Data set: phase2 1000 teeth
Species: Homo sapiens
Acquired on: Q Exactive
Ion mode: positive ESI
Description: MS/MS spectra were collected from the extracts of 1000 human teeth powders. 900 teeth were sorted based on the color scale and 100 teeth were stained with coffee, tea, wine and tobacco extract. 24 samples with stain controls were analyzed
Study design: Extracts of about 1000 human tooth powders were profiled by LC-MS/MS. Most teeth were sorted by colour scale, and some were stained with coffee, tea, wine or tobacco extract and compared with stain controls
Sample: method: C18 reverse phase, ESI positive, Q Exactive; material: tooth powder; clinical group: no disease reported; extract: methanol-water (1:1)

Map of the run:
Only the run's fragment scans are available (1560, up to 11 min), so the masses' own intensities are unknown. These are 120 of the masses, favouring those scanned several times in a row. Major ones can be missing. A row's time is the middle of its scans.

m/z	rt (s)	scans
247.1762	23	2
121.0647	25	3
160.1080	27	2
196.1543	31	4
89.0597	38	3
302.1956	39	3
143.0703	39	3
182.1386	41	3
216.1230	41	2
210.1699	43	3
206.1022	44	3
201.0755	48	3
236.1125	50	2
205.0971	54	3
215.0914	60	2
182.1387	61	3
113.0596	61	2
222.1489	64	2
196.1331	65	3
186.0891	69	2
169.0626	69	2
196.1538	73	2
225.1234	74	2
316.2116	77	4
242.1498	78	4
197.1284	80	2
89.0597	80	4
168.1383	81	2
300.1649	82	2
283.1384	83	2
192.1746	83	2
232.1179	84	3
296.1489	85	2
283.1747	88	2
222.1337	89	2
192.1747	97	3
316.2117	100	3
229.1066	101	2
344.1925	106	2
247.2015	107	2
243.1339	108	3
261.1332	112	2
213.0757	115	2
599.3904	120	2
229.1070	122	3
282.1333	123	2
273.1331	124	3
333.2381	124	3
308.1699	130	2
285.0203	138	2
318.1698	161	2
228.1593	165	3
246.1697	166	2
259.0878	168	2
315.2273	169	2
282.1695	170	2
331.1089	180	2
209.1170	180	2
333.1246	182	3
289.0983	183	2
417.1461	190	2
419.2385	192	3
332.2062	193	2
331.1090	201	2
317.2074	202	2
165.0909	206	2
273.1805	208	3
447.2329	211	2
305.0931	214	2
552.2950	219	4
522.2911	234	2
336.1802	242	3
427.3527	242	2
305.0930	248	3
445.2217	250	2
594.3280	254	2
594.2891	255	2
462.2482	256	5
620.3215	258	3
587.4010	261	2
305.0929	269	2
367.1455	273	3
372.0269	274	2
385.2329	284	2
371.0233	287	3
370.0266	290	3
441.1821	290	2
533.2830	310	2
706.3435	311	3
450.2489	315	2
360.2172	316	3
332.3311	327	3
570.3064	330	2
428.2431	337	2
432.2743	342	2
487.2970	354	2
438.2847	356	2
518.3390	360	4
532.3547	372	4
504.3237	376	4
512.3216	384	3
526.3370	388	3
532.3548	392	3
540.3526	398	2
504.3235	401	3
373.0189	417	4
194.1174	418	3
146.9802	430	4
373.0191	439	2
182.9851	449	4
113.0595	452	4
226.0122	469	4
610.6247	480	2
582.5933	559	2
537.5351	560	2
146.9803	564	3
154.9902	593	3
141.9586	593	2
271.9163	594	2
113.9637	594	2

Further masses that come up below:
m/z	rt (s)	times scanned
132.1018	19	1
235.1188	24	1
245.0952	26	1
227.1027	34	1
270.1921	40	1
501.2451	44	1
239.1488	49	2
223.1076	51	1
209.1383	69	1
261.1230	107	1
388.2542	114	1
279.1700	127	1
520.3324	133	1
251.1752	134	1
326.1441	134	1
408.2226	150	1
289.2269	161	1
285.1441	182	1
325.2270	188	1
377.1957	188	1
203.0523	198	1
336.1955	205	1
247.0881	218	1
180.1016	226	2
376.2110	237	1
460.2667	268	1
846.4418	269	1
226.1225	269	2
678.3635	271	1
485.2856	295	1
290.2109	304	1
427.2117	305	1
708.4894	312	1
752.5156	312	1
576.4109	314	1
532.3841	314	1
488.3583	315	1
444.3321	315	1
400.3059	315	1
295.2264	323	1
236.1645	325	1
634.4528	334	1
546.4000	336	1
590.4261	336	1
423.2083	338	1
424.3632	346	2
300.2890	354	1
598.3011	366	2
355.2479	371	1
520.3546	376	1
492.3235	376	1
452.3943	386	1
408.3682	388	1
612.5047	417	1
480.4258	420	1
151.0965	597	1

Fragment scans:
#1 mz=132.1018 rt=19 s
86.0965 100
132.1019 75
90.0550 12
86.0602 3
[M+H]+ of C6H13NO2; a weak lead is Leucine, CC(C)CC(N)C(=O)O or something close to it. Estimated probability 0.55. Likely class: Carboxylic acids and derivatives.
Peaks: 86.0965: C5H12N+ loss of CH2O2; 90.0550: C3H8NO2+ loss of C3H6; 132.1019: precursor

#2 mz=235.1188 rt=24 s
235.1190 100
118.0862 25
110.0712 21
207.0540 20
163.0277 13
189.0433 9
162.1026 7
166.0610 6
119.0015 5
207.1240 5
[M+H]+ of C11H14N4O2; a weak lead is Cyclo(his-pro), O=C1C(Cc2cnc[nH]2)N=C(O)C2CCCN12 or something close to it. Estimated probability 0.52. Likely class: Carboxylic acids and derivatives.
Peaks: 110.0712: C5H8N3+; 118.0862: C5H12NO2+; 162.1026: C9H12N3+ loss of C2H3NO2; 166.0610: C7H8N3O2+ loss of C4H7N; 207.1240: C10H15N4O+ loss of CO; 235.1190: precursor
Chance of each structure: Cyclo(his-pro), O=C1C(Cc2cnc[nH]2)N=C(O)C2CCCN12 as [M+H]+ 0.47; Pro-His, O=C(O)C(Cc1cnc[nH]1)NC(=O)C1CCCN1 as [M+H-H2O]+ 0.04; none of these 0.49

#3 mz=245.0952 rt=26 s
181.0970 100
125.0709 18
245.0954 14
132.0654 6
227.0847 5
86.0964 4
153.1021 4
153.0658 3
[M+H]+ of C10H16N2O3S; a weak lead is Cyclo(L-Pro-OMet), C[S+]([O-])CCC1NC(=O)C2CCCN2C1=O or something close to it. Estimated probability 0.61. Likely class: Carboxylic acids and derivatives.
Peaks: 125.0709: C6H9N2O+; 132.0654: C5H10NO3+; 181.0970: C9H13N2O2+ loss of CH4OS; 227.0847: C10H15N2O2S+ loss of H2O; 245.0954: precursor

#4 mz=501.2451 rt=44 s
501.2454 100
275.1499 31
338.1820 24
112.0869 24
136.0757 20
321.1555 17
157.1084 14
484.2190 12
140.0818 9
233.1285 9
[M+H]+ of C24H32N6O6; probably Arg-Tyr-Tyr, NC(N)=NCCCC(N)C(=O)NC(Cc1ccc(O)cc1)C(=O)NC(Cc1ccc(O)cc1)C(=O)O or a near isomer. Estimated probability 0.73. Likely class: Polypeptides.
Peaks: 112.0869: C5H10N3+; 136.0757: C8H10NO+; 140.0818: C6H10N3O+; 157.1084: C6H13N4O+; 233.1285: C13H17N2O2+; 321.1555: C15H21N4O4+; 338.1820: C15H24N5O4+; 484.2190: C24H30N5O6+ loss of NH3; 501.2454: precursor

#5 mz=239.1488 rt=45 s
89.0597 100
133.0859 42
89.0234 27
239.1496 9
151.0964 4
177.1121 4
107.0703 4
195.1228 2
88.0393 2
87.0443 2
Likely pentaethylene glycol, OCCOCCOCCOCCOCCO (C10H22O6, [M+H]+). Estimated probability 0.89.
Peaks: 89.0234: C3H5O3+; 89.0597: C4H9O2+; 133.0859: C6H13O3+; 151.0964: C6H15O4+ loss of C4H8O2; 239.1496: precursor
Chance of each structure for C10H22O6 [M+H]+: pentaethylene glycol, OCCOCCOCCOCCOCCO 0.89; none of these 0.11

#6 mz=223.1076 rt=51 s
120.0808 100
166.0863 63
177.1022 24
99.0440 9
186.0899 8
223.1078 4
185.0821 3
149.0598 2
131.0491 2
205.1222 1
Glycyl-L-phenylalanine, C11H14N2O3, [M+H]+, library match (level 2). SMILES NCC(=O)NC(Cc1ccccc1)C(=O)O. Compound class: Carboxylic acids and derivatives.
Peaks: 120.0808: C8H10N+ phenylalanine immonium; 131.0491: C9H7O+ loss of C2H8N2O2; 149.0598: C9H9O2+ loss of C2H6N2O; 166.0863: C9H12NO2+ loss of C2H3NO; 177.1022: C10H13N2O+ loss of CH2O2; 223.1078: precursor

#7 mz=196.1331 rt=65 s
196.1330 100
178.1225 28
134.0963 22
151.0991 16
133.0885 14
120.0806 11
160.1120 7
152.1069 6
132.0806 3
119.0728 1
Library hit: 2,2'-[(4-Methylphenyl)imino]diethanol; C11H17NO2; [M+H]+; Cc1ccc(N(CCO)CCO)cc1. A positional isomer or stereoisomer could give the same spectrum.
Peaks: 120.0806: C8H10N+ loss of C3H8O2; 132.0806: C9H10N+; 134.0963: C9H12N+ loss of C2H6O2; 151.0991: C9H13NO+•; 152.1069: C9H14NO+ loss of C2H4O; 160.1120: C11H14N+ loss of 2 H2O; 178.1225: C11H16NO+ loss of H2O; 196.1330: precursor

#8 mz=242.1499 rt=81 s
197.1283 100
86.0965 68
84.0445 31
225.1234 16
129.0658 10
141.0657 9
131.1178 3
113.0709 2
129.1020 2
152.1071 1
[M+H]+ of C11H19N3O3; a weak lead is CC(C)CC1NC(=O)C(CCC(N)=O)NC1=O or something close to it. Estimated probability 0.63. Likely class: Carboxylic acids and derivatives.
Peaks: 84.0445: C4H6NO+; 86.0965: C5H12N+; 129.0658: C5H9N2O2+; 141.0657: C6H9N2O2+; 197.1283: C10H17N2O2+ loss of CH3NO; 225.1234: C11H17N2O3+ loss of NH3

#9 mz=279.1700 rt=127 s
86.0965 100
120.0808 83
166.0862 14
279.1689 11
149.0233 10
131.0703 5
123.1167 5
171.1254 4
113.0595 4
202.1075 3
[M+H]+ of C15H22N2O3; a weak lead is H-Leu-Phe-OH, CC(C)CC(N)C(=O)NC(Cc1ccccc1)C(=O)O or something close to it. Estimated probability 0.51.
Peaks: 86.0965: C5H12N+; 120.0808: C8H10N+; 123.1167: C9H15+; 131.0703: C6H11O3+; 149.0233: C8H5O3+; 166.0862: C9H12NO2+; 279.1689: precursor

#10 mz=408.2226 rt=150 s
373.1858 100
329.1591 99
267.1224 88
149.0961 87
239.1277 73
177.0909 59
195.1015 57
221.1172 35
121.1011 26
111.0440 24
[M+NH4]+ of C18H30O9; a weak lead is C=C(CC(C)(CC(C)(C)C(=O)OCCO)C(=O)OCCO)C(=O)OCCO or something close to it. Estimated probability 0.50.
Peaks: 111.0440: C6H7O2+; 121.1011: C9H13+; 149.0961: C10H13O+; 177.0909: C11H13O2+; 195.1015: C11H15O3+; 221.1172: C13H17O3+; 329.1591: C16H25O7+; 373.1858: C18H29O8+ loss of H2O + NH3

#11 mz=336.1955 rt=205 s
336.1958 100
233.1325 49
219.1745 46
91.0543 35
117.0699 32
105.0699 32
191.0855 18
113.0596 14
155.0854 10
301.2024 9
[M+H]+ of C22H25NO2; a weak lead is CN(CCC=C1c2ccccc2CCc2ccccc21)CCC(=O)O or something close to it. Estimated probability 0.51. Likely class: Dibenzocycloheptenes.
Peaks: 91.0543: C7H7+; 105.0699: C8H9+; 113.0596: C6H9O2+; 117.0699: C9H9+; 155.0854: C12H11+; 191.0855: C15H11+; 233.1325: C18H17+; 336.1958: precursor
Chance of each structure for C22H25NO2 [M+H]+: CN(CCC=C1c2ccccc2CCc2ccccc21)CCC(=O)O 0.19; CCOC(=O)N(C)CCC=C1c2ccccc2CCc2ccccc21 0.04; none of these 0.77

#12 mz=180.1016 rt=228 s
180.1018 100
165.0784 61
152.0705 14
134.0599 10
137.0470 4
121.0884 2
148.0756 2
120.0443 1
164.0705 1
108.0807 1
[M+H]+ of C10H13NO2; best candidate, uncertain: ethyl 4-(methylamino)benzoate, CCOC(=O)c1ccc(NC)cc1. Estimated probability 0.62. Likely class: Benzene and substituted derivatives.
Peaks: 134.0599: C8H8NO+ loss of C2H6O; 152.0705: C8H10NO2+ loss of C2H4; 165.0784: C9H11NO2+•; 180.1018: precursor
Chance of each structure for C10H13NO2 [M+H]+: ethyl 4-(methylamino)benzoate, CCOC(=O)c1ccc(NC)cc1 0.62; methyl 4-(dimethylamino)benzoate, COC(=O)c1ccc(N(C)C)cc1 0.04; none of these 0.34

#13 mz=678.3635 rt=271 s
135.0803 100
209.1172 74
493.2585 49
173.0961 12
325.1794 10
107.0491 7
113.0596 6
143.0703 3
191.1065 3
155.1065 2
[M+NH4]+ of C39H48O9; best candidate, uncertain: CC(C)(c1ccc(OCC(O)CO)cc1)c1ccc(OCC(O)COc2ccc(C(C)(C)c3ccc(OCC(O)CO)cc3)cc2)cc1. Estimated probability 0.56. Likely class: Benzene and substituted derivatives.
Peaks: 107.0491: C7H7O+; 113.0596: C6H9O2+; 135.0803: C9H11O+; 173.0961: C12H13O+; 209.1172: C12H17O3+; 325.1794: C21H25O3+; 493.2585: C30H37O6+
Chance of each structure for C39H48O9 [M+NH4]+: CC(C)(c1ccc(OCC(O)CO)cc1)c1ccc(OCC(O)COc2ccc(C(C)(C)c3ccc(OCC(O)CO)cc3)cc2)cc1 0.56; COC(O)COc1ccc(C(C)(C)c2ccc(OCC(O)COc3ccc(C(C)(C)c4ccc(OCC(O)OC)cc4)cc3)cc2)cc1 0.09; none of these 0.35

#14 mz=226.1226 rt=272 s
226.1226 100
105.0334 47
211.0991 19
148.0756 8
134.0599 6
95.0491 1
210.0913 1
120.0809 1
Likely [4-(dimethylamino)phenyl]-phenylmethanone, CN(C)c1ccc(C(=O)c2ccccc2)cc1 (C15H15NO, [M+H]+). Estimated probability 0.72. Likely class: Benzene and substituted derivatives.
Peaks: 105.0334: C7H5O+ benzoyl; 134.0599: C8H8NO+ loss of C7H8; 148.0756: C9H10NO+ loss of C6H6; 211.0991: C14H13NO+•; 226.1226: precursor
Chance of each structure for C15H15NO [M+H]+: [4-(dimethylamino)phenyl]-phenylmethanone, CN(C)c1ccc(C(=O)c2ccccc2)cc1 0.72; none of these 0.28

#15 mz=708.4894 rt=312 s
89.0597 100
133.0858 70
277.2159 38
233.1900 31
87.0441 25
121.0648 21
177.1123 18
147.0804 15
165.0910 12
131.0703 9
[M+NH4]+ of C36H66O12; best candidate, uncertain: Octoxynol-11, CC(C)(C)CC(C)(C)c1ccc(OCCOCCOCCOCCOCCOCCOCCOCCOCCOCCOCCO)cc1. Estimated probability 0.58.
Peaks: 87.0441: C4H7O2+; 89.0597: C4H9O2+; 121.0648: C8H9O+; 131.0703: C6H11O3+; 133.0858: C6H13O3+; 147.0804: C10H11O+; 165.0910: C10H13O2+; 177.1123: C8H17O4+; 233.1900: C16H25O+; 277.2159: C18H29O2+
Chance of each structure for C36H66O12 [M+NH4]+: Octoxynol-11, CC(C)(C)CC(C)(C)c1ccc(OCCOCCOCCOCCOCCOCCOCCOCCOCCOCCOCCO)cc1 0.58; CCCCCCCCc1ccc(OCCOCCOCCOCCOCCOCCOCCOCCOCCOCCOCCO)cc1 0.08; none of these 0.34

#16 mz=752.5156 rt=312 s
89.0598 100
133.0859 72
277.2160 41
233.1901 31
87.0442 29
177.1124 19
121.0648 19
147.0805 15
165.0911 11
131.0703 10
[M+NH4]+ of C38H70O13; best candidate, uncertain: CC(C)(C)CC(C)(C)c1ccc(OCCOCCOCCOCCOCCOCCOCCOCCOCCOCCOCCOCCO)cc1. Estimated probability 0.59. Likely class: Benzene and substituted derivatives.
Peaks: 87.0442: C4H7O2+; 89.0598: C4H9O2+; 121.0648: C8H9O+; 131.0703: C6H11O3+; 133.0859: C6H13O3+; 147.0805: C10H11O+; 165.0911: C10H13O2+; 177.1124: C8H17O4+; 233.1901: C16H25O+; 277.2160: C18H29O2+
Chance of each structure for C38H70O13 [M+NH4]+: CC(C)(C)CC(C)(C)c1ccc(OCCOCCOCCOCCOCCOCCOCCOCCOCCOCCOCCOCCO)cc1 0.59; CCCCCCCCc1ccc(OCCOCCOCCOCCOCCOCCOCCOCCOCCOCCOCCOCCO)cc1 0.08; none of these 0.33

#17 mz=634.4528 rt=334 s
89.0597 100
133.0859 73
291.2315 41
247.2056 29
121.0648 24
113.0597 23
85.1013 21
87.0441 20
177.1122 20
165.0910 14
[M+NH4]+ of Nonoxynol-9 (C33H60O10); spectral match. CCCCCCCCCc1ccc(OCCOCCOCCOCCOCCOCCOCCOCCOCCO)cc1. Compound class: Benzenoids / Phenol ethers.
Peaks: 85.1013: C6H13+; 87.0441: C4H7O2+; 89.0597: C4H9O2+; 121.0648: C8H9O+; 133.0859: C6H13O3+; 165.0910: C10H13O2+; 177.1122: C8H17O4+; 247.2056: C17H27O+; 291.2315: C19H31O2+

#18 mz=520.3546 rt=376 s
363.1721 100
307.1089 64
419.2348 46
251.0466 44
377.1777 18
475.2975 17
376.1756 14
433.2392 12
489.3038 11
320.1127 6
Likely bis(2,4-ditert-butylphenyl) ethyl phosphate, CCOP(=O)(Oc1ccc(C(C)(C)C)cc1C(C)(C)C)Oc1ccc(C(C)(C)C)cc1C(C)(C)C (C30H47O4P, [M+NH4]+). Estimated probability 0.74.
Peaks: 251.0466: C12H12O4P+; 307.1089: C16H20O4P+; 363.1721: C20H28O4P+; 419.2348: C24H36O4P+; 475.2975: C28H44O4P+ loss of C2H7N
Chance of each structure for C30H47O4P [M+NH4]+: bis(2,4-ditert-butylphenyl) ethyl phosphate, CCOP(=O)(Oc1ccc(C(C)(C)C)cc1C(C)(C)C)Oc1ccc(C(C)(C)C)cc1C(C)(C)C 0.74; none of these 0.26

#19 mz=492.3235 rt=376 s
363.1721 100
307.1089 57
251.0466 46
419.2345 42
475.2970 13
[M+NH4]+ of C28H43O4P; best candidate, uncertain: bis(2,4-ditert-butylphenyl) hydrogen phosphate, CC(C)(C)c1ccc(OP(=O)(O)Oc2ccc(C(C)(C)C)cc2C(C)(C)C)c(C(C)(C)C)c1. Estimated probability 0.64. Likely class: Organic phosphoric acids and derivatives.
Peaks: 251.0466: C12H12O4P+; 307.1089: C16H20O4P+; 363.1721: C20H28O4P+; 419.2345: C24H36O4P+ loss of C4H11N; 475.2970: C28H44O4P+ loss of NH3
Chance of each structure for C28H43O4P [M+NH4]+: bis(2,4-ditert-butylphenyl) hydrogen phosphate, CC(C)(C)c1ccc(OP(=O)(O)Oc2ccc(C(C)(C)C)cc2C(C)(C)C)c(C(C)(C)C)c1 0.64; bis(2,6-ditert-butylphenyl) hydrogen phosphate, CC(C)(C)c1cccc(C(C)(C)C)c1OP(=O)(O)Oc1c(C(C)(C)C)cccc1C(C)(C)C 0.04; bis(3,5-ditert-butylphenyl) hydrogen phosphate, CC(C)(C)c1cc(OP(=O)(O)Oc2cc(C(C)(C)C)cc(C(C)(C)C)c2)cc(C(C)(C)C)c1 0.03; none of these 0.29

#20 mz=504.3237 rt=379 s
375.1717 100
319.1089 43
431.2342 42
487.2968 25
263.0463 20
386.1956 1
[M+NH4]+ of C29H43O4P; best candidate, uncertain: CC(C)(C)c1cc2c(c(C(C)(C)C)c1)OP(=O)(O)Oc1c(cc(C(C)(C)C)cc1C(C)(C)C)C2. Estimated probability 0.63.
Peaks: 263.0463: C13H12O4P+; 319.1089: C17H20O4P+; 375.1717: C21H28O4P+; 431.2342: C25H36O4P+ loss of C4H11N; 487.2968: C29H44O4P+ loss of NH3
Chance of each structure for C29H43O4P [M+NH4]+: CC(C)(C)c1cc2c(c(C(C)(C)C)c1)OP(=O)(O)Oc1c(cc(C(C)(C)C)cc1C(C)(C)C)C2 0.63; none of these 0.37

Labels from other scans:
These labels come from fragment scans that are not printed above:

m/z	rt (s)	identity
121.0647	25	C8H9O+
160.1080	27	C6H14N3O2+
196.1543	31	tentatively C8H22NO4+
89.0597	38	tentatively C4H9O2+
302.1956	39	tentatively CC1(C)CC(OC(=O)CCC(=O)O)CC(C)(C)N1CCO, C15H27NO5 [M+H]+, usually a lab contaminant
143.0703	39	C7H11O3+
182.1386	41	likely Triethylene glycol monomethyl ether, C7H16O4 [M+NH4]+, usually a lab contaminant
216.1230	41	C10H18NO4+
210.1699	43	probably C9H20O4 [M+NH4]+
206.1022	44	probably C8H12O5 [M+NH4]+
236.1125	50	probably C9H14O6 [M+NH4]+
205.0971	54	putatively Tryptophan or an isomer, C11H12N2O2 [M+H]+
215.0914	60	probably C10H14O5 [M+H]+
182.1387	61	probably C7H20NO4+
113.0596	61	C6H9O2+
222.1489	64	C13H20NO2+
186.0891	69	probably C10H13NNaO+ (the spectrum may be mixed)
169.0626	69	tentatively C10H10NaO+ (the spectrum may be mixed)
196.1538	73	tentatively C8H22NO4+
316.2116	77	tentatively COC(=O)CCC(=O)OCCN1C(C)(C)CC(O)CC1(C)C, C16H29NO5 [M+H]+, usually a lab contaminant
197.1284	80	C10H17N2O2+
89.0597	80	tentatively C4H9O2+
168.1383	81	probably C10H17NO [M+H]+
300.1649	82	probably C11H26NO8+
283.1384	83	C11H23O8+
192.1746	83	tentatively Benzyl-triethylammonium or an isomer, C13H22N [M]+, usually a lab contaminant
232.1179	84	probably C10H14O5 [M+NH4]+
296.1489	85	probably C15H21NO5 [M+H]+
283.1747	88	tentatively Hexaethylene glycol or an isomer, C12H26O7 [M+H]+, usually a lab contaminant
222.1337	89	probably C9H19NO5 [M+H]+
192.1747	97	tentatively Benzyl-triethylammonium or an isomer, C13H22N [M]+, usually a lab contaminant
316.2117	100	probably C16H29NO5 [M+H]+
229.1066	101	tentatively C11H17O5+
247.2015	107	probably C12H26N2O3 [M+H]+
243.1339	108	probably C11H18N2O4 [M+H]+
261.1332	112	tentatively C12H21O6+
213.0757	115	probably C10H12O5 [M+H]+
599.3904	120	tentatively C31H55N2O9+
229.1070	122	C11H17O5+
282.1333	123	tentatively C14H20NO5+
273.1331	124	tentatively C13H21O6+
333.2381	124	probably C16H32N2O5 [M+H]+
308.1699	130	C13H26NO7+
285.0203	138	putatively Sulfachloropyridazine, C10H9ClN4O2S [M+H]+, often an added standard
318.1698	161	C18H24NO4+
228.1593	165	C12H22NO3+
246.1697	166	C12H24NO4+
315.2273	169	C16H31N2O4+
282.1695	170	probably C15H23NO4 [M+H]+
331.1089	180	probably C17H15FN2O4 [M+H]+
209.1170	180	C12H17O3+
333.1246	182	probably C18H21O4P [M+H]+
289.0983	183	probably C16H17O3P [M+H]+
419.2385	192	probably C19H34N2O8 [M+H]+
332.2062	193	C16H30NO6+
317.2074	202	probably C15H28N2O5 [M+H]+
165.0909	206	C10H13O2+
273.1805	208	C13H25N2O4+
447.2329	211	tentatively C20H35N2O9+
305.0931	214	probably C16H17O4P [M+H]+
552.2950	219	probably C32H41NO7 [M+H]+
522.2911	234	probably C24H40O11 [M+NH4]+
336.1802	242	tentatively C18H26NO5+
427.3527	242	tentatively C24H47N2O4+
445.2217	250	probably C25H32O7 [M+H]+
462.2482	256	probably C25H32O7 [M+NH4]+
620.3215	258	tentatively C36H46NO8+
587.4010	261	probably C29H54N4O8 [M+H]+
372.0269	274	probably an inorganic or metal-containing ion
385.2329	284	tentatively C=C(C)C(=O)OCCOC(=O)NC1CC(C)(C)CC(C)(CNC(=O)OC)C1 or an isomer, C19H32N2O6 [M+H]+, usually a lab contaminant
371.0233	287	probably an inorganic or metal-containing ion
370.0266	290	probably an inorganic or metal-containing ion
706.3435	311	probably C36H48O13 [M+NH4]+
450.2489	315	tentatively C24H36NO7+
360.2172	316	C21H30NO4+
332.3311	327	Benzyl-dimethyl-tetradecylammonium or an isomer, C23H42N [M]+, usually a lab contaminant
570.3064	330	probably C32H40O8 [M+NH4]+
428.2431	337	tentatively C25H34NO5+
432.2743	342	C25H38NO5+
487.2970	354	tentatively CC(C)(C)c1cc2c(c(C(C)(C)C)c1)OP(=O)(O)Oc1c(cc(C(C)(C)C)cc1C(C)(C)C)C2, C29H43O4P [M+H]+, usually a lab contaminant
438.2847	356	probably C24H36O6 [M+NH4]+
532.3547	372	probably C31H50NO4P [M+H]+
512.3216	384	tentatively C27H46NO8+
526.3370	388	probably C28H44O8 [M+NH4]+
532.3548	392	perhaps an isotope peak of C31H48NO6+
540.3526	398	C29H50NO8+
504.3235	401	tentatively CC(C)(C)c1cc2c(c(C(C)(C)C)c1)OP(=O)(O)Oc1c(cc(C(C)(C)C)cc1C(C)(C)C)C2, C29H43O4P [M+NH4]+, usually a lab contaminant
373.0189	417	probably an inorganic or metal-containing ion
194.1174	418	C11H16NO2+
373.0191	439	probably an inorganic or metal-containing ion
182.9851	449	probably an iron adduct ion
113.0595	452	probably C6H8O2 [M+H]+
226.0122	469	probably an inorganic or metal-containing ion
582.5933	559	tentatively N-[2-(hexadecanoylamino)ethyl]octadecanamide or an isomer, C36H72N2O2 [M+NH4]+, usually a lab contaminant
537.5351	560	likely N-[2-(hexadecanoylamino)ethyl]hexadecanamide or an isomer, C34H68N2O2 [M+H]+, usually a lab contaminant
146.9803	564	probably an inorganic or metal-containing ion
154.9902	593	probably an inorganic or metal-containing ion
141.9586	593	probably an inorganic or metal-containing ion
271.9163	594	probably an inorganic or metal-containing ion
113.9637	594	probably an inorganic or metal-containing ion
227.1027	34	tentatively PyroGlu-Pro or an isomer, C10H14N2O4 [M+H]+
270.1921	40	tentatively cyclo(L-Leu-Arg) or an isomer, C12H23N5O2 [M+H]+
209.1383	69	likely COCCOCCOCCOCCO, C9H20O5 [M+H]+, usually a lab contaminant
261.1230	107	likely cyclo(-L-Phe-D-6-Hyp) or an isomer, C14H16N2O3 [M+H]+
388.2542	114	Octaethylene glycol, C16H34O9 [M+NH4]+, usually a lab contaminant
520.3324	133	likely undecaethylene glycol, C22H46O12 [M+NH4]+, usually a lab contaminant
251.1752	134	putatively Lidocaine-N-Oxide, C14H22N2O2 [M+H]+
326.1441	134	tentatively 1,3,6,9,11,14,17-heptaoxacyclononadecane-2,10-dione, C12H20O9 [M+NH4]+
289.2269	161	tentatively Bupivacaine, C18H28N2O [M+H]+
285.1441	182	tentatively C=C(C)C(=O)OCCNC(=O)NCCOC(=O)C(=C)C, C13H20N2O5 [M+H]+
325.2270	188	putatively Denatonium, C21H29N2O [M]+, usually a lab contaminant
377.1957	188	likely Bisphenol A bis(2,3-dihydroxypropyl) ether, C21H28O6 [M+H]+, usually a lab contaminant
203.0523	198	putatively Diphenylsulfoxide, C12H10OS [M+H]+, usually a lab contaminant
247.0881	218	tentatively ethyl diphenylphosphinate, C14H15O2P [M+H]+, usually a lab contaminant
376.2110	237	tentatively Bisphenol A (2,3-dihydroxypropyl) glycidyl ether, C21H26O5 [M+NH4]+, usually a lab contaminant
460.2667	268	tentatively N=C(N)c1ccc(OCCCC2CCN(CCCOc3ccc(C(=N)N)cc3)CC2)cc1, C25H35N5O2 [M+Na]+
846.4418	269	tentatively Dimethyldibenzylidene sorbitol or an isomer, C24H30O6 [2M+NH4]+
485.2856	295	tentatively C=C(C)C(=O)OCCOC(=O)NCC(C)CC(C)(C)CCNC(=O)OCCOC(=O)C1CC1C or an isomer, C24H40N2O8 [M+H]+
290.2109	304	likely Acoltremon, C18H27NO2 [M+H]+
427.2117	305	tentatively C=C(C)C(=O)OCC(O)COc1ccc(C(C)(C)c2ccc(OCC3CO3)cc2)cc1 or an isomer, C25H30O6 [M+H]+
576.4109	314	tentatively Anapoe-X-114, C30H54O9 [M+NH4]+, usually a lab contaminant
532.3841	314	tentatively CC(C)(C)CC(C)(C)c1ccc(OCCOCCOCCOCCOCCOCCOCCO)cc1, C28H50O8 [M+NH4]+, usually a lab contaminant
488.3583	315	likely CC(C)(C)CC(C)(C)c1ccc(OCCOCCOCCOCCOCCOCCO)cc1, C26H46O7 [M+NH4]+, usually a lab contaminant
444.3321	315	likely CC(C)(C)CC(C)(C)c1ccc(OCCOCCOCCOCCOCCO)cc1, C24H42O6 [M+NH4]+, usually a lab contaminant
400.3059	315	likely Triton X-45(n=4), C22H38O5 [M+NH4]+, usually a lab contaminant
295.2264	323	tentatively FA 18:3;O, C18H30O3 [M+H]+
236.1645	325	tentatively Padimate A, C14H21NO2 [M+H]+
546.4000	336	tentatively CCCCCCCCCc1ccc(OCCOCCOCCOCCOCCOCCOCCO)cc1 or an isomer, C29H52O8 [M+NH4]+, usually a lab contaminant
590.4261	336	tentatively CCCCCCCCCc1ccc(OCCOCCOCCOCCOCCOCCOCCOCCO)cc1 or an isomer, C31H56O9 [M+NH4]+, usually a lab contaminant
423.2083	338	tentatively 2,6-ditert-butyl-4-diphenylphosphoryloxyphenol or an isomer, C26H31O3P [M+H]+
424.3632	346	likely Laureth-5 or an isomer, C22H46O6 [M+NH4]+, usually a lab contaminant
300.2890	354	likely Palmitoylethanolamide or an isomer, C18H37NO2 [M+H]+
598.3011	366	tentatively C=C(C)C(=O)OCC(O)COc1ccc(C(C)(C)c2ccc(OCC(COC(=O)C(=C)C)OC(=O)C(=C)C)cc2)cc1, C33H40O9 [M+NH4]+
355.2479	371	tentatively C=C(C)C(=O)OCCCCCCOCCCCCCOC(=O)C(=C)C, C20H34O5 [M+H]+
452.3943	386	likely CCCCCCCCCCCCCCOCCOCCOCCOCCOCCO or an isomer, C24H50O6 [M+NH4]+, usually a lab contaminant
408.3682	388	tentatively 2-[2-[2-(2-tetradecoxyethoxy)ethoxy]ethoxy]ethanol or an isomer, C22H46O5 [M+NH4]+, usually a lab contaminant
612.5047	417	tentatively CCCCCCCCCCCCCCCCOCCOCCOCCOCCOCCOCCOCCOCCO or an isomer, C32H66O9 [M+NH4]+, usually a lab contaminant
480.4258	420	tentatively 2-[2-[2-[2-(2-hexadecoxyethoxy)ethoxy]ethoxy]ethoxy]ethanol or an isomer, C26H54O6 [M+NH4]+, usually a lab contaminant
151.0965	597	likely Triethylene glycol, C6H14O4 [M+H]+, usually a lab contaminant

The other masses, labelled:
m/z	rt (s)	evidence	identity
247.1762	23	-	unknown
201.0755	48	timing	probably [M+H-H2O]+ of the molecule that gives 236.1125 (C9H14O6)
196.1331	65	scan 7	putatively 2,2'-[(4-Methylphenyl)imino]diethanol, C11H17NO2 [M+H]+, usually a lab contaminant
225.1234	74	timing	probably [M+H-NH3]+ of the molecule that gives 242.1498 (tentatively CC(C)CC1NC(=O)C(CCC(N)=O)NC1=O or an isomer)
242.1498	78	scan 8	tentatively CC(C)CC1NC(=O)C(CCC(N)=O)NC1=O or an isomer, C11H19N3O3 [M+H]+
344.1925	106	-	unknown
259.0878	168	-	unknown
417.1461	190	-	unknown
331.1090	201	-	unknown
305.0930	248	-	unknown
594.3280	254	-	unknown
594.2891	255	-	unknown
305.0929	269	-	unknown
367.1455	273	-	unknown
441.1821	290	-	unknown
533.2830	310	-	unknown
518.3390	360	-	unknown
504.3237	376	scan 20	tentatively CC(C)(C)c1cc2c(c(C(C)(C)C)c1)OP(=O)(O)Oc1c(cc(C(C)(C)C)cc1C(C)(C)C)C2, C29H43O4P [M+NH4]+, usually a lab contaminant
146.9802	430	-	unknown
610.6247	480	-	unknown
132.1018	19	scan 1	tentatively Leucine or an isomer, C6H13NO2 [M+H]+
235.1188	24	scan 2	tentatively Cyclo(his-pro) or an isomer, C11H14N4O2 [M+H]+
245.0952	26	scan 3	tentatively Cyclo(L-Pro-OMet) or an isomer, C10H16N2O3S [M+H]+
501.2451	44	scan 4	likely Arg-Tyr-Tyr or an isomer, C24H32N6O6 [M+H]+
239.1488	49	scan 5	likely pentaethylene glycol, C10H22O6 [M+H]+, usually a lab contaminant
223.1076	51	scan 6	putatively Glycyl-L-phenylalanine, C11H14N2O3 [M+H]+
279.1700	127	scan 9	tentatively H-Leu-Phe-OH or an isomer, C15H22N2O3 [M+H]+
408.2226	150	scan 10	tentatively C=C(CC(C)(CC(C)(C)C(=O)OCCO)C(=O)OCCO)C(=O)OCCO or an isomer, C18H30O9 [M+NH4]+
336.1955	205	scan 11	tentatively CN(CCC=C1c2ccccc2CCc2ccccc21)CCC(=O)O or an isomer, C22H25NO2 [M+H]+
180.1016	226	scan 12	tentatively ethyl 4-(methylamino)benzoate, C10H13NO2 [M+H]+
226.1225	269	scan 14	likely [4-(dimethylamino)phenyl]-phenylmethanone, C15H15NO [M+H]+, usually a lab contaminant
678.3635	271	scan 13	tentatively CC(C)(c1ccc(OCC(O)CO)cc1)c1ccc(OCC(O)COc2ccc(C(C)(C)c3ccc(OCC(O)CO)cc3)cc2)cc1, C39H48O9 [M+NH4]+, usually a lab contaminant
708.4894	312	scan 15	tentatively Octoxynol-11, C36H66O12 [M+NH4]+, usually a lab contaminant
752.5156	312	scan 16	tentatively CC(C)(C)CC(C)(C)c1ccc(OCCOCCOCCOCCOCCOCCOCCOCCOCCOCCOCCOCCO)cc1, C38H70O13 [M+NH4]+, usually a lab contaminant
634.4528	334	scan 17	putatively Nonoxynol-9, C33H60O10 [M+NH4]+, usually a lab contaminant
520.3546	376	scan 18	likely bis(2,4-ditert-butylphenyl) ethyl phosphate, C30H47O4P [M+NH4]+, usually a lab contaminant
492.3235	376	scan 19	tentatively bis(2,4-ditert-butylphenyl) hydrogen phosphate, C28H43O4P [M+NH4]+, usually a lab contaminant

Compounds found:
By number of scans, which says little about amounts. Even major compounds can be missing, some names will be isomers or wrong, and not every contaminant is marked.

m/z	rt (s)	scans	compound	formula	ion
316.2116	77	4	tentatively COC(=O)CCC(=O)OCCN1C(C)(C)CC(O)CC1(C)C, usually a lab contaminant	C16H29NO5	[M+H]+
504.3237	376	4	tentatively CC(C)(C)c1cc2c(c(C(C)(C)C)c1)OP(=O)(O)Oc1c(cc(C(C)(C)C)cc1C(C)(C)C)C2, usually a lab contaminant	C29H43O4P	[M+NH4]+
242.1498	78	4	tentatively CC(C)CC1NC(=O)C(CCC(N)=O)NC1=O or an isomer	C11H19N3O3	[M+H]+
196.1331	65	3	putatively 2,2'-[(4-Methylphenyl)imino]diethanol, usually a lab contaminant	C11H17NO2	[M+H]+
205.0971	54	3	putatively Tryptophan or an isomer	C11H12N2O2	[M+H]+
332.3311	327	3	Benzyl-dimethyl-tetradecylammonium or an isomer, usually a lab contaminant	C23H42N	[M]+
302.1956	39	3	tentatively CC1(C)CC(OC(=O)CCC(=O)O)CC(C)(C)N1CCO, usually a lab contaminant	C15H27NO5	[M+H]+
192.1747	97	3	tentatively Benzyl-triethylammonium or an isomer, usually a lab contaminant	C13H22N	[M]+
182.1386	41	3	likely Triethylene glycol monomethyl ether, usually a lab contaminant	C7H16O4	[M+NH4]+
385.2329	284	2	tentatively C=C(C)C(=O)OCCOC(=O)NC1CC(C)(C)CC(C)(CNC(=O)OC)C1 or an isomer, usually a lab contaminant	C19H32N2O6	[M+H]+
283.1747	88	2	tentatively Hexaethylene glycol or an isomer, usually a lab contaminant	C12H26O7	[M+H]+
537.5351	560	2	likely N-[2-(hexadecanoylamino)ethyl]hexadecanamide or an isomer, usually a lab contaminant	C34H68N2O2	[M+H]+
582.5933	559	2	tentatively N-[2-(hexadecanoylamino)ethyl]octadecanamide or an isomer, usually a lab contaminant	C36H72N2O2	[M+NH4]+
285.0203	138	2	putatively Sulfachloropyridazine, often an added standard	C10H9ClN4O2S	[M+H]+
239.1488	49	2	likely pentaethylene glycol, usually a lab contaminant	C10H22O6	[M+H]+
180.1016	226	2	tentatively ethyl 4-(methylamino)benzoate	C10H13NO2	[M+H]+
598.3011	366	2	tentatively C=C(C)C(=O)OCC(O)COc1ccc(C(C)(C)c2ccc(OCC(COC(=O)C(=C)C)OC(=O)C(=C)C)cc2)cc1	C33H40O9	[M+NH4]+
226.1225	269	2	likely [4-(dimethylamino)phenyl]-phenylmethanone, usually a lab contaminant	C15H15NO	[M+H]+
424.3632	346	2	likely Laureth-5 or an isomer, usually a lab contaminant	C22H46O6	[M+NH4]+
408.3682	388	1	tentatively 2-[2-[2-(2-tetradecoxyethoxy)ethoxy]ethoxy]ethanol or an isomer, usually a lab contaminant	C22H46O5	[M+NH4]+
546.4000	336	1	tentatively CCCCCCCCCc1ccc(OCCOCCOCCOCCOCCOCCOCCO)cc1 or an isomer, usually a lab contaminant	C29H52O8	[M+NH4]+
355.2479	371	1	tentatively C=C(C)C(=O)OCCCCCCOCCCCCCOC(=O)C(=C)C	C20H34O5	[M+H]+
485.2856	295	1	tentatively C=C(C)C(=O)OCCOC(=O)NCC(C)CC(C)(C)CCNC(=O)OCCOC(=O)C1CC1C or an isomer	C24H40N2O8	[M+H]+
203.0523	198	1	putatively Diphenylsulfoxide, usually a lab contaminant	C12H10OS	[M+H]+
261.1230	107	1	likely cyclo(-L-Phe-D-6-Hyp) or an isomer	C14H16N2O3	[M+H]+
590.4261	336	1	tentatively CCCCCCCCCc1ccc(OCCOCCOCCOCCOCCOCCOCCOCCO)cc1 or an isomer, usually a lab contaminant	C31H56O9	[M+NH4]+
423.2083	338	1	tentatively 2,6-ditert-butyl-4-diphenylphosphoryloxyphenol or an isomer	C26H31O3P	[M+H]+
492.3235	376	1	tentatively bis(2,4-ditert-butylphenyl) hydrogen phosphate, usually a lab contaminant	C28H43O4P	[M+NH4]+
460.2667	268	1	tentatively N=C(N)c1ccc(OCCCC2CCN(CCCOc3ccc(C(=N)N)cc3)CC2)cc1	C25H35N5O2	[M+Na]+
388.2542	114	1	Octaethylene glycol, usually a lab contaminant	C16H34O9	[M+NH4]+
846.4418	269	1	tentatively Dimethyldibenzylidene sorbitol or an isomer	C24H30O6	[2M+NH4]+
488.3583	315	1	likely CC(C)(C)CC(C)(C)c1ccc(OCCOCCOCCOCCOCCOCCO)cc1, usually a lab contaminant	C26H46O7	[M+NH4]+
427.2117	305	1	tentatively C=C(C)C(=O)OCC(O)COc1ccc(C(C)(C)c2ccc(OCC3CO3)cc2)cc1 or an isomer	C25H30O6	[M+H]+
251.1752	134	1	putatively Lidocaine-N-Oxide	C14H22N2O2	[M+H]+
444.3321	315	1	likely CC(C)(C)CC(C)(C)c1ccc(OCCOCCOCCOCCOCCO)cc1, usually a lab contaminant	C24H42O6	[M+NH4]+
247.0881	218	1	tentatively ethyl diphenylphosphinate, usually a lab contaminant	C14H15O2P	[M+H]+
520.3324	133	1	likely undecaethylene glycol, usually a lab contaminant	C22H46O12	[M+NH4]+
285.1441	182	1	tentatively C=C(C)C(=O)OCCNC(=O)NCCOC(=O)C(=C)C	C13H20N2O5	[M+H]+
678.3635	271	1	tentatively CC(C)(c1ccc(OCC(O)CO)cc1)c1ccc(OCC(O)COc2ccc(C(C)(C)c3ccc(OCC(O)CO)cc3)cc2)cc1, usually a lab contaminant	C39H48O9	[M+NH4]+
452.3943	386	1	likely CCCCCCCCCCCCCCOCCOCCOCCOCCOCCO or an isomer, usually a lab contaminant	C24H50O6	[M+NH4]+
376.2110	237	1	tentatively Bisphenol A (2,3-dihydroxypropyl) glycidyl ether, usually a lab contaminant	C21H26O5	[M+NH4]+
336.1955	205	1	tentatively CN(CCC=C1c2ccccc2CCc2ccccc21)CCC(=O)O or an isomer	C22H25NO2	[M+H]+
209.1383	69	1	likely COCCOCCOCCOCCO, usually a lab contaminant	C9H20O5	[M+H]+
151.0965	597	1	likely Triethylene glycol, usually a lab contaminant	C6H14O4	[M+H]+
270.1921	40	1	tentatively cyclo(L-Leu-Arg) or an isomer	C12H23N5O2	[M+H]+
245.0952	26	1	tentatively Cyclo(L-Pro-OMet) or an isomer	C10H16N2O3S	[M+H]+
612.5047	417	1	tentatively CCCCCCCCCCCCCCCCOCCOCCOCCOCCOCCOCCOCCOCCO or an isomer, usually a lab contaminant	C32H66O9	[M+NH4]+
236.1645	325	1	tentatively Padimate A	C14H21NO2	[M+H]+
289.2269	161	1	tentatively Bupivacaine	C18H28N2O	[M+H]+
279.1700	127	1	tentatively H-Leu-Phe-OH or an isomer	C15H22N2O3	[M+H]+
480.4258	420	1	tentatively 2-[2-[2-[2-(2-hexadecoxyethoxy)ethoxy]ethoxy]ethoxy]ethanol or an isomer, usually a lab contaminant	C26H54O6	[M+NH4]+
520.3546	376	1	likely bis(2,4-ditert-butylphenyl) ethyl phosphate, usually a lab contaminant	C30H47O4P	[M+NH4]+
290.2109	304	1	likely Acoltremon	C18H27NO2	[M+H]+
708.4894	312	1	tentatively Octoxynol-11, usually a lab contaminant	C36H66O12	[M+NH4]+
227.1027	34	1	tentatively PyroGlu-Pro or an isomer	C10H14N2O4	[M+H]+
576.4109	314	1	tentatively Anapoe-X-114, usually a lab contaminant	C30H54O9	[M+NH4]+
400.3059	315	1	likely Triton X-45(n=4), usually a lab contaminant	C22H38O5	[M+NH4]+
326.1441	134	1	tentatively 1,3,6,9,11,14,17-heptaoxacyclononadecane-2,10-dione	C12H20O9	[M+NH4]+
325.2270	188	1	putatively Denatonium, usually a lab contaminant	C21H29N2O	[M]+
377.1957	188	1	likely Bisphenol A bis(2,3-dihydroxypropyl) ether, usually a lab contaminant	C21H28O6	[M+H]+
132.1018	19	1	tentatively Leucine or an isomer	C6H13NO2	[M+H]+
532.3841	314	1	tentatively CC(C)(C)CC(C)(C)c1ccc(OCCOCCOCCOCCOCCOCCOCCO)cc1, usually a lab contaminant	C28H50O8	[M+NH4]+
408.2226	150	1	tentatively C=C(CC(C)(CC(C)(C)C(=O)OCCO)C(=O)OCCO)C(=O)OCCO or an isomer	C18H30O9	[M+NH4]+
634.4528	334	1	putatively Nonoxynol-9, usually a lab contaminant	C33H60O10	[M+NH4]+
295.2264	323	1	tentatively FA 18:3;O	C18H30O3	[M+H]+
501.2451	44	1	likely Arg-Tyr-Tyr or an isomer	C24H32N6O6	[M+H]+
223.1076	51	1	putatively Glycyl-L-phenylalanine	C11H14N2O3	[M+H]+
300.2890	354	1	likely Palmitoylethanolamide or an isomer	C18H37NO2	[M+H]+
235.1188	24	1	tentatively Cyclo(his-pro) or an isomer	C11H14N4O2	[M+H]+
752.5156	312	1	tentatively CC(C)(C)CC(C)(C)c1ccc(OCCOCCOCCOCCOCCOCCOCCOCCOCCOCCOCCOCCO)cc1, usually a lab contaminant	C38H70O13	[M+NH4]+